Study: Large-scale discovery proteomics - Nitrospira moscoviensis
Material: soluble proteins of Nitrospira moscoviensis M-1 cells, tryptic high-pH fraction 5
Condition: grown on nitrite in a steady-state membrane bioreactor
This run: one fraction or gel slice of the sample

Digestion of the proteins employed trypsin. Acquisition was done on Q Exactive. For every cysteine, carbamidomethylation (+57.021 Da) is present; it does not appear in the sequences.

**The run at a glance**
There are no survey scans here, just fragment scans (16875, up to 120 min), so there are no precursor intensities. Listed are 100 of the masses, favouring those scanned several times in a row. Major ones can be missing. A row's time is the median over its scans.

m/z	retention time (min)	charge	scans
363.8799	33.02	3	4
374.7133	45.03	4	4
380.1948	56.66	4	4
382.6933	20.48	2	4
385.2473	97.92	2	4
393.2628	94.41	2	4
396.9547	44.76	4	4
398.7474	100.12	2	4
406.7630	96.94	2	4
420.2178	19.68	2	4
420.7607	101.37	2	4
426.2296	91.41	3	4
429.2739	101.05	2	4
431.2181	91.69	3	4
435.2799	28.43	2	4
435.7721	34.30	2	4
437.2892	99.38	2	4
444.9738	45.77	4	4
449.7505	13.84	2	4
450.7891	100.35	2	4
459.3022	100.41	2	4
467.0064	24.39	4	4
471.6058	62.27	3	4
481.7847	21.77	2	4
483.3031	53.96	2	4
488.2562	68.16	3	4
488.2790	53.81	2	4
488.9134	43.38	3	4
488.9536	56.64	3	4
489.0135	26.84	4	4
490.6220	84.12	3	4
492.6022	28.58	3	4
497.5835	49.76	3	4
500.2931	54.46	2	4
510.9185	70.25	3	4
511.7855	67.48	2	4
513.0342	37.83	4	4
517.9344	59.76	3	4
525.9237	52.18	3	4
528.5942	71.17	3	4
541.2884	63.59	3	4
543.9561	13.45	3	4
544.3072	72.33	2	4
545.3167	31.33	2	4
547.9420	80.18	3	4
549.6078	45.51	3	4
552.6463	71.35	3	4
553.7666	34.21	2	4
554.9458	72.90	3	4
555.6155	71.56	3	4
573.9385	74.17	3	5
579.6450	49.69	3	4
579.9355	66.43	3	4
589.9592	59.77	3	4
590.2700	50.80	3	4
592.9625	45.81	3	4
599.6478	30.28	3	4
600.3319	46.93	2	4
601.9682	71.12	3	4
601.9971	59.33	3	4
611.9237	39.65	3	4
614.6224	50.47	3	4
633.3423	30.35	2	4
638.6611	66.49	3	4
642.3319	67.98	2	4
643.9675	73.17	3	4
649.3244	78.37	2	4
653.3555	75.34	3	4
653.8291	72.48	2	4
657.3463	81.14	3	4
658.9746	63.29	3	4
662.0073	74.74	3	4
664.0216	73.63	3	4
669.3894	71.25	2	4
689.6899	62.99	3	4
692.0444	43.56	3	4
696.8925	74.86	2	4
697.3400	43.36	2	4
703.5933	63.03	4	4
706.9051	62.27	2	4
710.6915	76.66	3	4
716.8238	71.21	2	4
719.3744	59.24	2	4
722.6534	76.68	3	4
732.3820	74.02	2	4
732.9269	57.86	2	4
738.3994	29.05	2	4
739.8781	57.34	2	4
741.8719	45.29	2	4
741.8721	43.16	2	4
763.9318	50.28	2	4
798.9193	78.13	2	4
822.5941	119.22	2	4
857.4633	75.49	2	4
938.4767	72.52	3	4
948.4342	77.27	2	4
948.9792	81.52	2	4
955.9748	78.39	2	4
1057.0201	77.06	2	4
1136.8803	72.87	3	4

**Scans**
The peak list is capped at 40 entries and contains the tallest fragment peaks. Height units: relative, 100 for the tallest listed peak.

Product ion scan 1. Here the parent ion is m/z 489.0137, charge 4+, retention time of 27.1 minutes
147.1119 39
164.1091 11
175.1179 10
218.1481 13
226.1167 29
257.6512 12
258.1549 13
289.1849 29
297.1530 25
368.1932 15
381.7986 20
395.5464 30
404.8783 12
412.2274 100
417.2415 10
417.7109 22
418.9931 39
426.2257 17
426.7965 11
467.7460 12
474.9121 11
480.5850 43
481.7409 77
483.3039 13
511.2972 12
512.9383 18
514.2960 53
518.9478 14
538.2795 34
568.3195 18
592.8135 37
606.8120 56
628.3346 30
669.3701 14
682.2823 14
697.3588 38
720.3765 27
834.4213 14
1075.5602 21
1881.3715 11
What each peak is: [(147.1119, "y1 +K"), (218.1481, "y2 +A"), (289.1849, "y3 +A"), (417.2415, "y4 +Q"), (514.2960, "y5 +P"), (257.6512, "y5^2"), (628.3346, "y6 +N"), (258.1549, "b2 +RT"), (412.2274, "b4 +PG"), (511.2972, "b5 +V"), (568.3195, "b6 +G"), (697.3588, "b7 +E"), (834.4213, "b8 +H"), (417.7109, "b8^2"), (481.7409, "b9^2 +Q"), (1075.5602, "b10 +L"), (538.2795, "b10^2"), (606.8120, "b11^2 +H"), (404.8783, "b11^3"), (720.3765, "b13^2 +IN"), (480.5850, "b13^3"), (512.9383, "b14^3 +P"), (483.3039, "a5"), (226.1167, "internal PQ"), (297.1530, "internal PQA"), (368.1932, "internal PQAA")]
Ranked matches: {"RTPGVGEHQLHINPQAAK": "99%"}
Protein: Putative Nitrite oxidoreductase, alpha subunit (NITMOv2_4538, A0A0K2GJY5)

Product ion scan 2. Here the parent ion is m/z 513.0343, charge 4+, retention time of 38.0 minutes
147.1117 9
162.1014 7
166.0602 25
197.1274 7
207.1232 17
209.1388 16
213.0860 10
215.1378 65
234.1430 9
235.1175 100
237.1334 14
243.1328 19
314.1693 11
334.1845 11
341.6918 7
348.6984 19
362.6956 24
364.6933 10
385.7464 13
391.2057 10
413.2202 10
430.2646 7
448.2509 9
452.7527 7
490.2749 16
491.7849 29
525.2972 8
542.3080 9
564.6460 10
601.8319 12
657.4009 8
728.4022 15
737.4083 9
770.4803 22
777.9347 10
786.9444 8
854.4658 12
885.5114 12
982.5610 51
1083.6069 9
What each peak is: [(147.1117, "y1 +K"), (234.1430, "y2 +S"), (430.2646, "y4 +PV"), (657.4009, "y6 +AR"), (770.4803, "y7 +L"), (385.7464, "y7^2"), (885.5114, "y8 +D"), (982.5610, "y9 +P"), (491.7849, "y9^2"), (1083.6069, "y10 +T"), (542.3080, "y10^2"), (737.4083, "y14^2"), (786.9444, "y15^2 +V"), (243.1328, "b2 +LE"), (207.1232, "y4-NH3^2"), (601.8319, "y11-H2O^2"), (728.4022, "y14-H2O^2"), (777.9347, "y15-H2O^2"), (215.1378, "a2"), (197.1274, "internal PV"), (209.1388, "internal HV-CO"), (213.0860, "internal PD"), (235.1175, "internal PH"), (237.1334, "internal HV"), (334.1845, "internal PHV"), (391.2057, "internal VGPH"), (490.2749, "internal PHVVG")]
Ranked matches: {"LEPHVVGPHTPDLARPVSK": "99%"}
Protein: Aconitate hydratase A (acnA, A0A0K2G845)

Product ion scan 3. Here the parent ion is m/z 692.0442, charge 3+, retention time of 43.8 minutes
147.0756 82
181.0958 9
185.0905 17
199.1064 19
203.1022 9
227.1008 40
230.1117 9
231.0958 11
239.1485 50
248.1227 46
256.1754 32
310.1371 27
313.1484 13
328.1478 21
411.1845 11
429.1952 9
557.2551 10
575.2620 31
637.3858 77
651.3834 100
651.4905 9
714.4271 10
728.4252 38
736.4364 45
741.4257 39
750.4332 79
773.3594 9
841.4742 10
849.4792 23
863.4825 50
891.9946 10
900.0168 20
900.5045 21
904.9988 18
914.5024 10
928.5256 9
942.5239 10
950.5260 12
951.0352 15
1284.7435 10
What each peak is: [(147.0756, "y1 +Q"), (248.1227, "y2 +T"), (575.2620, "y5 +PET"), (773.3594, "y7 +PT"), (256.1754, "b2 +VR"), (651.3834, "b12^2"), (750.4332, "b14^2 +PT"), (863.4825, "b16^2 +PE"), (230.1117, "y2-H2O"), (231.0958, "y2-NH3"), (557.2551, "y5-H2O"), (239.1485, "b2-NH3"), (1284.7435, "b12-NH3"), (741.4257, "b14-H2O^2"), (904.9988, "b17-H2O^2"), (181.0958, "internal TP-H2O"), (185.0905, "internal PS"), (199.1064, "internal TP"), (203.1022, "internal TT"), (227.1008, "internal PE"), (310.1371, "internal TPE-H2O"), (328.1478, "internal TPE"), (429.1952, "internal TPET")]
Ranked matches: {"VRPIRPPSTTPVPTPETTQ": "90%"}
Protein: Outer membrane lipoprotein BamD-like domain-containing protein (NITMOv2_2231, A0A0K2GDF4)

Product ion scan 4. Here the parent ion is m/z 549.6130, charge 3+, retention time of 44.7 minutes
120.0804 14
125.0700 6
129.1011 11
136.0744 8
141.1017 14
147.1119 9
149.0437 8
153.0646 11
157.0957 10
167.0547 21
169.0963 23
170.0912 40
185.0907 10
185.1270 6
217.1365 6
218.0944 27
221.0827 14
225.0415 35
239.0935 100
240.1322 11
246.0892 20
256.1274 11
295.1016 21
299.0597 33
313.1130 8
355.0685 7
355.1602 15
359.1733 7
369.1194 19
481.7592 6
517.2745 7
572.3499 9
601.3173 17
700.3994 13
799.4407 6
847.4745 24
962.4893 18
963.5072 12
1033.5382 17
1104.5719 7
What each peak is: [(147.1119, "y1 +K"), (572.3499, "y5"), (700.3994, "y6 +Q"), (847.4745, "y7 +F"), (481.7592, "y8^2 +N[+0.9840]"), (1033.5382, "y9 +A"), (517.2745, "y9^2"), (1104.5719, "y10 +A"), (601.3173, "y11^2 +P"), (246.0892, "b2 +NM"), (359.1733, "b3 +L"), (129.1011, "y1-H2O"), (218.0944, "a2"), (240.1322, "internal PAA"), (256.1274, "internal SPA"), (355.1602, "internal PAAN[+0.9840]"), (120.0804, "imm F")]
Ranked matches: {"NMLSPAAN[+0.9840]FQARPTK": "99%"}
Protein: Alginate export domain-containing protein (NITMOv2_4425, A0A0K2GIM6)

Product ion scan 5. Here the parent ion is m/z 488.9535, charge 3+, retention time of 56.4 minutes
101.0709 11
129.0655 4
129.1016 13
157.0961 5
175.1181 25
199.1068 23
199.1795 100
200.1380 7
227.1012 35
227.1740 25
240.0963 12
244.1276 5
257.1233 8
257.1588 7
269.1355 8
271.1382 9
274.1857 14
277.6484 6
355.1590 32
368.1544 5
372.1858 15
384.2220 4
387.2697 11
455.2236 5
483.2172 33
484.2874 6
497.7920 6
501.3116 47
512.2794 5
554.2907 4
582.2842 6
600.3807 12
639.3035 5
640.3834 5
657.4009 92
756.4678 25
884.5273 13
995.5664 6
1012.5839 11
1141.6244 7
What each peak is: [(175.1181, "y1 +R"), (274.1857, "y2 +V"), (387.2697, "y3 +I"), (501.3116, "y4 +N"), (600.3807, "y5 +V"), (657.4009, "y6 +G"), (756.4678, "y7 +V"), (884.5273, "y8 +Q"), (1012.5839, "y9 +Q"), (1141.6244, "y10 +E"), (227.1740, "b2 +LI"), (257.1588, "y2-NH3"), (484.2874, "y4-NH3"), (995.5664, "y9-NH3"), (199.1795, "a2"), (129.1016, "internal VG-CO"), (157.0961, "internal VG"), (199.1068, "internal PE-CO"), (227.1012, "internal PE"), (257.1233, "internal QQ"), (271.1382, "internal GVN"), (355.1590, "internal PEQ"), (384.2220, "internal QVGV"), (483.2172, "internal PEQQ"), (582.2842, "internal PEQQV"), (639.3035, "internal PEQQVG"), (101.0709, "imm Q")]
Ranked matches: {"LIPEQQVGVNIVR": "99%"}
Protein: Chaperonin GroEL (groEL, A0A0K2G9S5)

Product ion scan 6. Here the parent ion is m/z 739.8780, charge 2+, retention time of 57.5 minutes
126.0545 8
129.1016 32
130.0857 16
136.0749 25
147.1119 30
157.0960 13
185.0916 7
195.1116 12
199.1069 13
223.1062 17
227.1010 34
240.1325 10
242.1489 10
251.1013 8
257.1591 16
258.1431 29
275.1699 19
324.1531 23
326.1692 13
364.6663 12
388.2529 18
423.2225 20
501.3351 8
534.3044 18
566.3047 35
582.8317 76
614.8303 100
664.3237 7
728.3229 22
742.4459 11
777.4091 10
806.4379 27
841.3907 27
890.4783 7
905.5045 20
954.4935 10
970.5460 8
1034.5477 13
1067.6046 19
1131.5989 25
What each peak is: [(147.1119, "y1 +K"), (275.1699, "y2 +Q"), (388.2529, "y3 +L"), (501.3351, "y4 +I"), (806.4379, "y7 +SAM[+15.9949]"), (905.5045, "y8 +V"), (1034.5477, "y9 +E"), (1131.5989, "y10 +P"), (566.3047, "y10^2"), (614.8303, "y11^2 +P"), (251.1013, "b2 +YS"), (129.1016, "y1-H2O"), (130.0857, "y1-NH3"), (257.1591, "y2-H2O"), (258.1431, "y2-NH3"), (742.4459, "y7-CH4SO"), (970.5460, "y9-CH4SO"), (1067.6046, "y10-CH4SO"), (534.3044, "y10-CH4SO^2"), (582.8317, "y11-CH4SO^2"), (223.1062, "a2"), (157.0960, "internal SP-CO"), (185.0916, "internal SP"), (195.1116, "internal PP"), (199.1069, "internal PE-CO"), (227.1010, "internal PE"), (242.1489, "internal LQ"), (324.1531, "internal PPE"), (326.1692, "internal PEV"), (423.2225, "internal PPEV"), (136.0749, "imm Y")]
Ranked matches: {"YSPPEVSAM[+15.9949]ILQK": "99%"}
Protein: Chaperone protein DnaK (dnaK, A0A0K2GDF1)

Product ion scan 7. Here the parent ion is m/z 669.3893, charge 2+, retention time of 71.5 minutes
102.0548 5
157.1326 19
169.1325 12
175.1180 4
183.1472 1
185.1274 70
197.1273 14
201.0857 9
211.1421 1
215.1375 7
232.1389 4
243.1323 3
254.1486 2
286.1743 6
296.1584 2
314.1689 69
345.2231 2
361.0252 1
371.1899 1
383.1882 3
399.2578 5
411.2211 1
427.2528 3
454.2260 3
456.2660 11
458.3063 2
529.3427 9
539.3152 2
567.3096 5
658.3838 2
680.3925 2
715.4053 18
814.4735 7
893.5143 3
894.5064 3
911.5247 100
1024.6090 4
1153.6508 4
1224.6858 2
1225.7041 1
What each peak is: [(175.1180, "y1 +R"), (232.1389, "y2 +G"), (345.2231, "y3 +I"), (458.3063, "y4 +L"), (529.3427, "y5 +A"), (658.3838, "y6 +E"), (715.4053, "y7 +G"), (814.4735, "y8 +V"), (911.5247, "y9 +P"), (456.2660, "y9^2"), (1024.6090, "y10 +I"), (1153.6508, "y11 +E"), (1224.6858, "y12 +A"), (185.1274, "b2 +IA"), (314.1689, "b3 +E"), (427.2528, "b4 +I"), (680.3925, "b7 +PVG"), (893.5143, "y9-H2O"), (894.5064, "y9-NH3"), (296.1584, "b3-H2O"), (157.1326, "a2"), (286.1743, "a3"), (399.2578, "a4"), (169.1325, "internal PV-CO"), (183.1472, "internal IP-CO"), (197.1273, "internal PV"), (201.0857, "internal AE"), (211.1421, "internal IP"), (215.1375, "internal EI-CO"), (243.1323, "internal EI"), (254.1486, "internal PVG"), (371.1899, "internal GEAL"), (383.1882, "internal PVGE"), (411.2211, "internal AEIP"), (454.2260, "internal PVGEA"), (567.3096, "internal PVGEAL"), (102.0548, "imm E")]
Ranked matches: {"IAEIPVGEALIGR": "99%"}
Protein: ATP synthase subunit alpha (atpA, A0A0K2G725)

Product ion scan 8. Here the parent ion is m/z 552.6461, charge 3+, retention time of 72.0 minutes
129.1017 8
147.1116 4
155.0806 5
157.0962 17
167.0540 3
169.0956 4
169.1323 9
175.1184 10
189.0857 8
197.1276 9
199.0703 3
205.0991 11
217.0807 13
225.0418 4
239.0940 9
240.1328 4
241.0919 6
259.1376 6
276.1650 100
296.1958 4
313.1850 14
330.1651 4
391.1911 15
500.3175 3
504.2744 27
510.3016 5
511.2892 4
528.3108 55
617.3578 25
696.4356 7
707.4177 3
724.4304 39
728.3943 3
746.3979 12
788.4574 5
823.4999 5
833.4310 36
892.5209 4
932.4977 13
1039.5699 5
What each peak is: [(175.1184, "y1 +R"), (276.1650, "y2 +T"), (391.1911, "y3 +D"), (504.2744, "y4 +L"), (617.3578, "y5 +I"), (746.3979, "y6 +E"), (833.4310, "y7 +S"), (932.4977, "y8 +V"), (528.3108, "b5"), (313.1850, "b6^2 +P"), (724.4304, "b7 +V"), (823.4999, "b8 +V"), (1039.5699, "b10 +SE"), (259.1376, "y2-NH3"), (728.3943, "y6-H2O"), (240.1328, "b2-NH3"), (510.3016, "b5-H2O"), (511.2892, "b5-NH3"), (892.5209, "b9-H2O"), (500.3175, "a5"), (696.4356, "a7"), (169.1323, "internal PV-CO"), (189.0857, "internal SE-CO"), (197.1276, "internal PV"), (199.0703, "internal SE-H2O"), (217.0807, "internal SE"), (296.1958, "internal PVV"), (330.1651, "internal SEI")]
Ranked matches: {"KQTGLPVVSEILDTR": "99%"}
Protein: Phospho-2-dehydro-3-deoxyheptonate aldolase (aroF, A0A0K2G860)

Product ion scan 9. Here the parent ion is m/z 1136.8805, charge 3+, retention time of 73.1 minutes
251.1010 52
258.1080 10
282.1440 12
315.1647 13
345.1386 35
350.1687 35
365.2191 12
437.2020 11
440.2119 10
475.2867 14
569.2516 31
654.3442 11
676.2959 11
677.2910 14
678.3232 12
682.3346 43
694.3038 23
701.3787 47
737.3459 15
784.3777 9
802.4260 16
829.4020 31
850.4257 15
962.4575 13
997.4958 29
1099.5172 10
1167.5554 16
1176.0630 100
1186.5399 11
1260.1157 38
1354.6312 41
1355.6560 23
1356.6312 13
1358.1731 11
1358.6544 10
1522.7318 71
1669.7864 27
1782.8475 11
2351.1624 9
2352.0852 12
What each peak is: [(475.2867, "y4"), (701.3787, "y6 +PE"), (802.4260, "y7 +T"), (962.4575, "y8 +C"), (1099.5172, "y9 +H"), (1186.5399, "y10 +S"), (1354.6312, "y12 +PA"), (1522.7318, "y14 +PA"), (1669.7864, "y15 +F"), (1176.0630, "y22^2"), (1260.1157, "y24^2 +PA"), (1358.1731, "y26^2 +PV"), (251.1010, "b2 +SY"), (350.1687, "b3 +V"), (437.2020, "b4 +S"), (694.3038, "b6 +QE"), (1167.5554, "y22-NH3^2"), (676.2959, "b6-H2O"), (258.1080, "internal QE"), (282.1440, "internal PPS"), (315.1647, "internal VSQ"), (345.1386, "internal SQE"), (365.2191, "internal PVPA"), (440.2119, "internal PPSSA"), (569.2516, "internal PPSSAE")]
Ranked matches: {"SYVSQEPVPAPPSSAEIFPAPASHCTPELQSK": "90%"}
Protein: histidine kinase (NITMOv2_0569, A0A0K2G7U8)

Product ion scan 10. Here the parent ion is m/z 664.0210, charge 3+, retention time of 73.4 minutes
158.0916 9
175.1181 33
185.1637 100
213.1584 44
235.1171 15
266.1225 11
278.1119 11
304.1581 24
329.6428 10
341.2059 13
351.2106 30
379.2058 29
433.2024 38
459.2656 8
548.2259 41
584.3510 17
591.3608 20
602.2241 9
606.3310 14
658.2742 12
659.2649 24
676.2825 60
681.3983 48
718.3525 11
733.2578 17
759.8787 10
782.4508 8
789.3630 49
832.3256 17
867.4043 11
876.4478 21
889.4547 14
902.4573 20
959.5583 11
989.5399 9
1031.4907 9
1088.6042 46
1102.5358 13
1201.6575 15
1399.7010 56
What each peak is: [(175.1181, "y1 +R"), (304.1581, "y2 +E"), (433.2024, "y3 +E"), (548.2259, "y4 +D"), (676.2825, "y5 +Q"), (789.3630, "y6 +L"), (902.4573, "y7 +L"), (1031.4907, "y8 +E"), (1102.5358, "y9 +A"), (1399.7010, "y12 +PTV"), (889.4547, "y16^2"), (213.1584, "b2 +IV"), (591.3608, "b6"), (959.5583, "b10"), (1088.6042, "b11 +E"), (158.0916, "y1-NH3"), (658.2742, "y5-H2O"), (659.2649, "y5-NH3"), (329.6428, "y5-H2O^2"), (759.8787, "y13-H2O^2"), (185.1637, "a2"), (235.1171, "internal HP"), (266.1225, "internal GAH"), (379.2058, "internal IGAH")]
Ranked matches: {"IVIGAHPTVAELLQDEER": "99%"}
Protein: Ribonuclease G (rng, A0A0K2G8M1)

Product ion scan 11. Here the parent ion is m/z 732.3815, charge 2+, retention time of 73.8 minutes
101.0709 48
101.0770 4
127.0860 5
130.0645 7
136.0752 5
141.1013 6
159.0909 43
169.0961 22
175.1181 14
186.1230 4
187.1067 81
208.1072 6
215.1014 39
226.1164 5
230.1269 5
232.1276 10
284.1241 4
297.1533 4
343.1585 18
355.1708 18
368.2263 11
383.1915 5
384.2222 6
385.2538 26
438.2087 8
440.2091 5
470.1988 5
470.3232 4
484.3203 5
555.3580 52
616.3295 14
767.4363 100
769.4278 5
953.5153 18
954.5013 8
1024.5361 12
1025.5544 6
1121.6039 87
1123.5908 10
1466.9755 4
What each peak is: [(175.1181, "y1 +R"), (385.2538, "y3 +PL"), (484.3203, "y4 +V"), (555.3580, "y5 +A"), (767.4363, "y7 +PD"), (384.2222, "y7^2"), (953.5153, "y8 +W"), (1121.6039, "y10 +PA"), (215.1014, "b2 +DV"), (343.1585, "b3 +Q"), (440.2091, "b4 +P"), (368.2263, "y3-NH3"), (616.3295, "y11-H2O^2"), (187.1067, "a2"), (141.1013, "internal PA-CO"), (169.0961, "internal PA"), (226.1164, "internal QP"), (284.1241, "internal PDA"), (297.1533, "internal QPA"), (383.1915, "internal PDAV"), (470.1988, "internal AWPD"), (101.0709, "imm Q"), (159.0909, "imm W")]
Ranked matches: {"DVQPAWPDAVPLR": "99%"}
Protein: Uncharacterized protein (NITMOv2_1154, A0A0K2G9G9)

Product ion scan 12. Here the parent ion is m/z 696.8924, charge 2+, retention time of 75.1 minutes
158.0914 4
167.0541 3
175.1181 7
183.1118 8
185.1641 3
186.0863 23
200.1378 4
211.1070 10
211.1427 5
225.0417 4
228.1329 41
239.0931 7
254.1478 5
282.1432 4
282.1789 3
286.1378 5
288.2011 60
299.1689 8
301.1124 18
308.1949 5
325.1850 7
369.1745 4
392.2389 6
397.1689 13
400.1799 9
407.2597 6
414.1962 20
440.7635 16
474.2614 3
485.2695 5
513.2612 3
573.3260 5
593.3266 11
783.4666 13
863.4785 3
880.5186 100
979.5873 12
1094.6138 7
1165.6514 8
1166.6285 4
What each peak is: [(175.1181, "y1 +R"), (288.2011, "y2 +L"), (474.2614, "y4 +AD"), (573.3260, "y5 +V"), (783.4666, "y7 +PL"), (392.2389, "y7^2"), (880.5186, "y8 +P"), (440.7635, "y8^2"), (979.5873, "y9 +V"), (1094.6138, "y10 +D"), (1165.6514, "y11 +A"), (228.1329, "b2 +LN"), (299.1689, "b3 +A"), (414.1962, "b4 +D"), (513.2612, "b5 +V"), (158.0914, "y1-NH3"), (211.1070, "b2-NH3"), (282.1432, "b3-NH3"), (397.1689, "b4-NH3"), (200.1378, "a2"), (485.2695, "a5"), (186.0863, "internal NA"), (211.1427, "internal PL"), (286.1378, "internal ADV"), (301.1124, "internal NAD"), (308.1949, "internal PPL"), (400.1799, "internal NADV"), (407.2597, "internal VPPL"), (593.3266, "internal PPLVAD")]
Ranked matches: {"LNADVPPLVADLR": "99%"}
Protein: DUF948 domain-containing protein (NITMOv2_3431, A0A0K2GFT8)

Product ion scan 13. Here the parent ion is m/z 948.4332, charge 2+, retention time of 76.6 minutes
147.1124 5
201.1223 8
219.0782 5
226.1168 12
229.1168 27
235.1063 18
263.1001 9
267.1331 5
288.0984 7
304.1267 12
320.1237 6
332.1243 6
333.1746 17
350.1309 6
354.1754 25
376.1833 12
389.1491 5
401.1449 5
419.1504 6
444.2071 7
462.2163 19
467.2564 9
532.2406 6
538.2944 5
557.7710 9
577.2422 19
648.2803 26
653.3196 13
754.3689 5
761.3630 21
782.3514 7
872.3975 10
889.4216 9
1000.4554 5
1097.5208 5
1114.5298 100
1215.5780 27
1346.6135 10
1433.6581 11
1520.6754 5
What each peak is: [(147.1124, "y1 +K"), (333.1746, "y3 +GE"), (462.2163, "y4 +E"), (577.2422, "y5 +D"), (648.2803, "y6 +A"), (761.3630, "y7 +L"), (889.4216, "y8 +Q"), (1114.5298, "y10 +PQ"), (557.7710, "y10^2"), (1215.5780, "y11 +T"), (1346.6135, "y12 +M"), (1433.6581, "y13 +S"), (1520.6754, "y14 +S"), (229.1168, "b2 +LD"), (376.1833, "b3 +F"), (444.2071, "y4-H2O"), (872.3975, "y8-NH3"), (1000.4554, "y9-NH3"), (532.2406, "b5-H2O"), (201.1223, "a2"), (219.0782, "internal SM"), (226.1168, "internal PQ"), (235.1063, "internal FS"), (263.1001, "internal DF"), (320.1237, "internal SMT"), (332.1243, "internal DFS-H2O"), (350.1309, "internal DFS"), (354.1754, "internal PQQ"), (467.2564, "internal PQQL"), (538.2944, "internal PQQLA"), (653.3196, "internal PQQLAD")]
Ranked matches: {"LDFSSMTPQQLADEGEK": "99%"}
Protein: Putative dihem cytochrome c (NITMOv2_3642, A0A0K2GGR8)

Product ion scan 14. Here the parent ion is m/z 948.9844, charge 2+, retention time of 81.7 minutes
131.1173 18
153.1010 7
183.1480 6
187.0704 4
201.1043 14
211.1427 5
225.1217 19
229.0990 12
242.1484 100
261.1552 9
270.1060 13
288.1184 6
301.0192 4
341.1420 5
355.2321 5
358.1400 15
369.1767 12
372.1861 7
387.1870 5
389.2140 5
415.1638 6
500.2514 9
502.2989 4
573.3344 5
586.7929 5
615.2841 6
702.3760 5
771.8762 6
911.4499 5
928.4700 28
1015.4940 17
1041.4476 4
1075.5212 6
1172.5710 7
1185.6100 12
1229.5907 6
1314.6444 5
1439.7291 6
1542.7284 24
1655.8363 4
What each peak is: [(261.1552, "y2 +NK"), (389.2140, "y3 +Q"), (502.2989, "y4 +L"), (573.3344, "y5 +A"), (702.3760, "y6 +E"), (928.4700, "y8 +PE"), (1015.4940, "y9 +S"), (1185.6100, "y11 +GL"), (1314.6444, "y12 +E"), (1542.7284, "y14 +PM"), (771.8762, "y14^2"), (1655.8363, "y15 +I"), (242.1484, "b2 +LQ"), (355.2321, "b3 +I"), (372.1861, "y3-NH3"), (911.4499, "y8-NH3"), (225.1217, "b2-NH3"), (183.1480, "internal IP-CO"), (187.0704, "internal EG"), (201.1043, "internal PM-CO"), (211.1427, "internal IP"), (229.0990, "internal PM"), (358.1400, "internal PME"), (387.1870, "internal EGLS"), (415.1638, "internal PMEG")]
Ranked matches: {"LQIPMEGLSPEEALQNK": "99%"}
Protein: Putative RNA polymerase sigma-E factor (Sigma-24) (NITMOv2_4588, A0A0K2GJ48)

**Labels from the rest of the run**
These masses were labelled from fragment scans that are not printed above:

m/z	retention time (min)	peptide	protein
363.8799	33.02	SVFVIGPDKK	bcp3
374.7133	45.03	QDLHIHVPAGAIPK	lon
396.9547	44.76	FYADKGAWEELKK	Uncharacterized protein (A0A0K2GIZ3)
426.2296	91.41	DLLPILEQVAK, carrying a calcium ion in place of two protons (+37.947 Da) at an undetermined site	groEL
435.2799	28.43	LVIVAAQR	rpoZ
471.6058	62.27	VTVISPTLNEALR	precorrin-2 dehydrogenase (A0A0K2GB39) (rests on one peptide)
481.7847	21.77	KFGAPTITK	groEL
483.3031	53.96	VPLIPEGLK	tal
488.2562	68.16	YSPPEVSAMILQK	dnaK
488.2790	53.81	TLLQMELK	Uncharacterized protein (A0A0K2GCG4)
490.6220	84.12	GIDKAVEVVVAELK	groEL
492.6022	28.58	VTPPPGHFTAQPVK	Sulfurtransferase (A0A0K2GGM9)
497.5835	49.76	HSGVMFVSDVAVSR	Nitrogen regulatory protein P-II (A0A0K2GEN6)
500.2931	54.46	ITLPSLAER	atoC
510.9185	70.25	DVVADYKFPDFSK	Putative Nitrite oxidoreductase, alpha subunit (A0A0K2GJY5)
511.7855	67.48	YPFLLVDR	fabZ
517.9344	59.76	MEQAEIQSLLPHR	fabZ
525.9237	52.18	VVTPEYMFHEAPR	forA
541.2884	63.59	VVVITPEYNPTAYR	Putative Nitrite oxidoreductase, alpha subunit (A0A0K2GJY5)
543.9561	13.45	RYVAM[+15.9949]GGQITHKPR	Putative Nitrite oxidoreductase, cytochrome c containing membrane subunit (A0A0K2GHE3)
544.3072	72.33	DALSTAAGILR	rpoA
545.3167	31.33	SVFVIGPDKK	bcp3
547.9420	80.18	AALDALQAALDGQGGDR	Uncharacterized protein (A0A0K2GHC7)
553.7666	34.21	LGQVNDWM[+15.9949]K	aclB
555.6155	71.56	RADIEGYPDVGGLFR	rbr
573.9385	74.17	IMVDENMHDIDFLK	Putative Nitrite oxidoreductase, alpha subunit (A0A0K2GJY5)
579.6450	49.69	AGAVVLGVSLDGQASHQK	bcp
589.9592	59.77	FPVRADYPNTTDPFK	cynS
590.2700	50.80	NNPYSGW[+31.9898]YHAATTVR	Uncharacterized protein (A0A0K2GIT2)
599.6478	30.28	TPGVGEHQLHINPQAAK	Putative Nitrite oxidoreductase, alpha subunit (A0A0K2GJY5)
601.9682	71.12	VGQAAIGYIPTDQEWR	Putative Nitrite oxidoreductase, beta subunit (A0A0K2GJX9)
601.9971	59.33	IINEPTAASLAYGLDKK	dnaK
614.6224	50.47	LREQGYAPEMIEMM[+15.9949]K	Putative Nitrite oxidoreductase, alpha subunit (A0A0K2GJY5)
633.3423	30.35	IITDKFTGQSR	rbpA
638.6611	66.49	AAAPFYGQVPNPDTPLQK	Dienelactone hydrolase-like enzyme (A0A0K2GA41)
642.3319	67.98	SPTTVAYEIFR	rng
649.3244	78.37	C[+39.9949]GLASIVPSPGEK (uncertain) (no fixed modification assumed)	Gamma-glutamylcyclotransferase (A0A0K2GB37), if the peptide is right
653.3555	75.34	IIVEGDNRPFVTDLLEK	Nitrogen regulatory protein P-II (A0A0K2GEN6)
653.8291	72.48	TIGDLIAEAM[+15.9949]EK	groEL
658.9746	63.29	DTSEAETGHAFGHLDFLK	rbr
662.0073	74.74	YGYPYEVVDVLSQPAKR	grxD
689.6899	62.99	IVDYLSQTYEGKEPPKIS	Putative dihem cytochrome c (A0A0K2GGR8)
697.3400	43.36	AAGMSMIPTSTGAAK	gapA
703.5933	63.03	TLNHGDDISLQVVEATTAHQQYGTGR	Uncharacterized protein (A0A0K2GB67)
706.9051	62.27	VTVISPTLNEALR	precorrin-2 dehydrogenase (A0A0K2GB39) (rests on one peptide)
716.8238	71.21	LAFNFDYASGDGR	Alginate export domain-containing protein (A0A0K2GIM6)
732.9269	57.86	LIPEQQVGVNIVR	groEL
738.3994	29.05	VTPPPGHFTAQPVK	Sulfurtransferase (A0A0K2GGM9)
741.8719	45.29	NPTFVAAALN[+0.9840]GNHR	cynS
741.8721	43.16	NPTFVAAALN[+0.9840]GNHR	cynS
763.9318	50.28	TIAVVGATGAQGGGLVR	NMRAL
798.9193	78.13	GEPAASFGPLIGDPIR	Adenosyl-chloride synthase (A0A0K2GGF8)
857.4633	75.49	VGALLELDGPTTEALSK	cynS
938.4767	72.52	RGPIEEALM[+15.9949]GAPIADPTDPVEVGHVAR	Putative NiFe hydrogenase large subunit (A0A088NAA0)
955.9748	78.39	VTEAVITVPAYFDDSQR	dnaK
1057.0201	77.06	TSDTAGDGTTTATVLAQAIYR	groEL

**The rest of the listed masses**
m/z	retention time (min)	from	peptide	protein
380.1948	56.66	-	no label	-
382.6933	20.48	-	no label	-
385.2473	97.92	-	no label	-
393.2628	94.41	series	probably a PEG-type polymer or detergent, in a series 44.026 Da apart in neutral mass	-
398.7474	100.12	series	probably a PEG-type polymer or detergent, in a series 44.026 Da apart in neutral mass	-
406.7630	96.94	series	probably a PEG-type polymer or detergent, in a series 44.026 Da apart in neutral mass	-
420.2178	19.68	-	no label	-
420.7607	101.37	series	probably a PEG-type polymer or detergent, in a series 44.026 Da apart in neutral mass	-
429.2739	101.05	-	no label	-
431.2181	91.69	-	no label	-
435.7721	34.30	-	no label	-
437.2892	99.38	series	probably a PEG-type polymer or detergent, in a series 44.026 Da apart in neutral mass	-
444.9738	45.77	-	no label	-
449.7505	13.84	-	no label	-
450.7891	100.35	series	probably a PEG-type polymer or detergent, in a series 44.026 Da apart in neutral mass	-
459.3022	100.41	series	probably a PEG-type polymer or detergent, in a series 44.026 Da apart in neutral mass	-
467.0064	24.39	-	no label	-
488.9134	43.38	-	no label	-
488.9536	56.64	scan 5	LIPEQQVGVNIVR	groEL
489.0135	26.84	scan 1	RTPGVGEHQLHINPQAAK	Putative Nitrite oxidoreductase, alpha subunit (A0A0K2GJY5)
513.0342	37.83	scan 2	LEPHVVGPHTPDLARPVSK	acnA
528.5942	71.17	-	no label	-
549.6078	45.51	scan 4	NMLSPAAN[+0.9840]FQARPTK	Alginate export domain-containing protein (A0A0K2GIM6)
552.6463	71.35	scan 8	KQTGLPVVSEILDTR	aroF
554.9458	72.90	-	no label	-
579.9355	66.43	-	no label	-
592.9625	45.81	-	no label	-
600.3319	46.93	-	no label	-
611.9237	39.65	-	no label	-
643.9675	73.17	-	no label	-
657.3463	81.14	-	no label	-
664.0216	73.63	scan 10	IVIGAHPTVAELLQDEER	rng
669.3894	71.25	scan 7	IAEIPVGEALIGR	atpA
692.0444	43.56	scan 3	VRPIRPPSTTPVPTPETTQ	Outer membrane lipoprotein BamD-like domain-containing protein (A0A0K2GDF4)
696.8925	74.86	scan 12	LNADVPPLVADLR	DUF948 domain-containing protein (A0A0K2GFT8)
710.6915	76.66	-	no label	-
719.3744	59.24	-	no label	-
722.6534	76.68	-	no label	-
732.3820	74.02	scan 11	DVQPAWPDAVPLR	Uncharacterized protein (A0A0K2G9G9)
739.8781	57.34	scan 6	YSPPEVSAM[+15.9949]ILQK	dnaK
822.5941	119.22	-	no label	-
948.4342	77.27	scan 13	LDFSSMTPQQLADEGEK	Putative dihem cytochrome c (A0A0K2GGR8)
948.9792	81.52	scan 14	LQIPMEGLSPEEALQNK	Putative RNA polymerase sigma-E factor (Sigma-24) (A0A0K2GJ48)
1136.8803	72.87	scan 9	SYVSQEPVPAPPSSAEIFPAPASHCTPELQSK	histidine kinase (A0A0K2G7U8)

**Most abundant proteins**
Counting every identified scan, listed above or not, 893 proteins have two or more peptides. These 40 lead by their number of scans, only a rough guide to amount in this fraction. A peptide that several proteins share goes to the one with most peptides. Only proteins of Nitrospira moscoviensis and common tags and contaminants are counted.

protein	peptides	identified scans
Chaperonin GroEL (groEL, A0A0K2G9S5)	58	276
Putative Nitrite oxidoreductase, alpha subunit (NITMOv2_4538, A0A0K2GJY5)	70	255
Plastocyanin-like domain-containing protein (NITMOv2_3660, A0A0K2GHG0)	43	136
Putative Nitrite oxidoreductase, beta subunit (NITMOv2_4533, A0A0K2GJX9)	27	135
Chaperone protein DnaK (dnaK, A0A0K2GDF1)	23	101
Putative Nitrite oxidoreductase, cytochrome c containing membrane subunit (NITMOv2_3640, A0A0K2GHE3)	22	87
Elongation factor Tu (tufB, A0A0K2G9S8)	19	83
Aconitate hydratase A (acnA, A0A0K2G845)	22	68
DNA-directed RNA polymerase subunit beta (rpoB, A0A0K2GAJ6)	29	60
Peroxiredoxin (bcp3, A0A0K2GCR5)	21	60
ATP synthase subunit beta (atpD, A0A0K2G7Z8)	13	56
Isocitrate dehydrogenase [NADP] (idh, A0A0K2G8E9)	19	52
Putative dihem cytochrome c (NITMOv2_3642, A0A0K2GGR8)	11	52
Uncharacterized protein (NITMOv2_1768, A0A0K2GB67)	10	51
Alginate export domain-containing protein (NITMOv2_4425, A0A0K2GIM6)	13	50
Cyanate hydratase (cynS, A0A0K2GAS4)	11	47
DNA-directed RNA polymerase subunit beta' (rpoC, A0A0K2G9J9)	25	46
Glutamine synthetase (glnA, A0A0K2G9R8)	20	45
Uncharacterized protein (NITMOv2_4476, A0A0K2GIT2)	6	45
Peroxiredoxin (bcp2, A0A0K2GIB3)	10	42
Rubrerythrin (rbr, A0A0K2GJA4)	6	42
Elongation factor G (fusA, A0A0K2G9I2)	15	36
Small ribosomal subunit protein uS2 (rpsB, A0A0K2GB56)	10	31
Pyruvate, phosphate dikinase (ppdK, A0A0K2GF53)	15	30
ATP citrate lyase, alpha subunit (aclA, A0A0K2G940)	12	30
Pyruvate:ferredoxin oxidoreductase alpha subunit (forA, A0A0K2G835)	9	30
Putative dCTP deaminase (NITMOv2_3786, A0A0K2GHR9)	9	30
Trigger factor (tig, A0A0K2G6S9)	8	30
Uncharacterized protein (NITMOv2_4475, A0A0K2GIZ3)	12	29
thioredoxin-dependent peroxiredoxin (bcp, A0A0K2GAH9)	8	29
Rhamnogalacturonan lyase domain-containing protein (NITMOv2_3655, A0A0K2GHF5)	9	28
RNA polymerase sigma factor SigA (rpoD, A0A0K2G9K6)	13	27
Cell shape-determining protein MreB (mreB, A0A0K2G8L5)	13	27
Multifunctional fusion protein (rplJL, A0A0K2G9H7)	11	27
Putative NADH-quinone oxidoreductase, subunit G (NITMOv2_0163, A0A0K2G6N0)	13	26
Putative NiFe hydrogenase large subunit (NITMOv2_1640, A0A088NAA0)	10	26
Small ribosomal subunit protein bS1 (rpsA, A0A0K2G782)	11	25
Uncharacterized protein (NITMOv2_4591, A0A0K2GJ39)	11	25
ATP-citrate lyase, beta subunit (aclB, A0A0K2G827)	9	25
Nitrogen regulatory protein P-II (NITMOv2_3003, A0A0K2GEN6)	3	24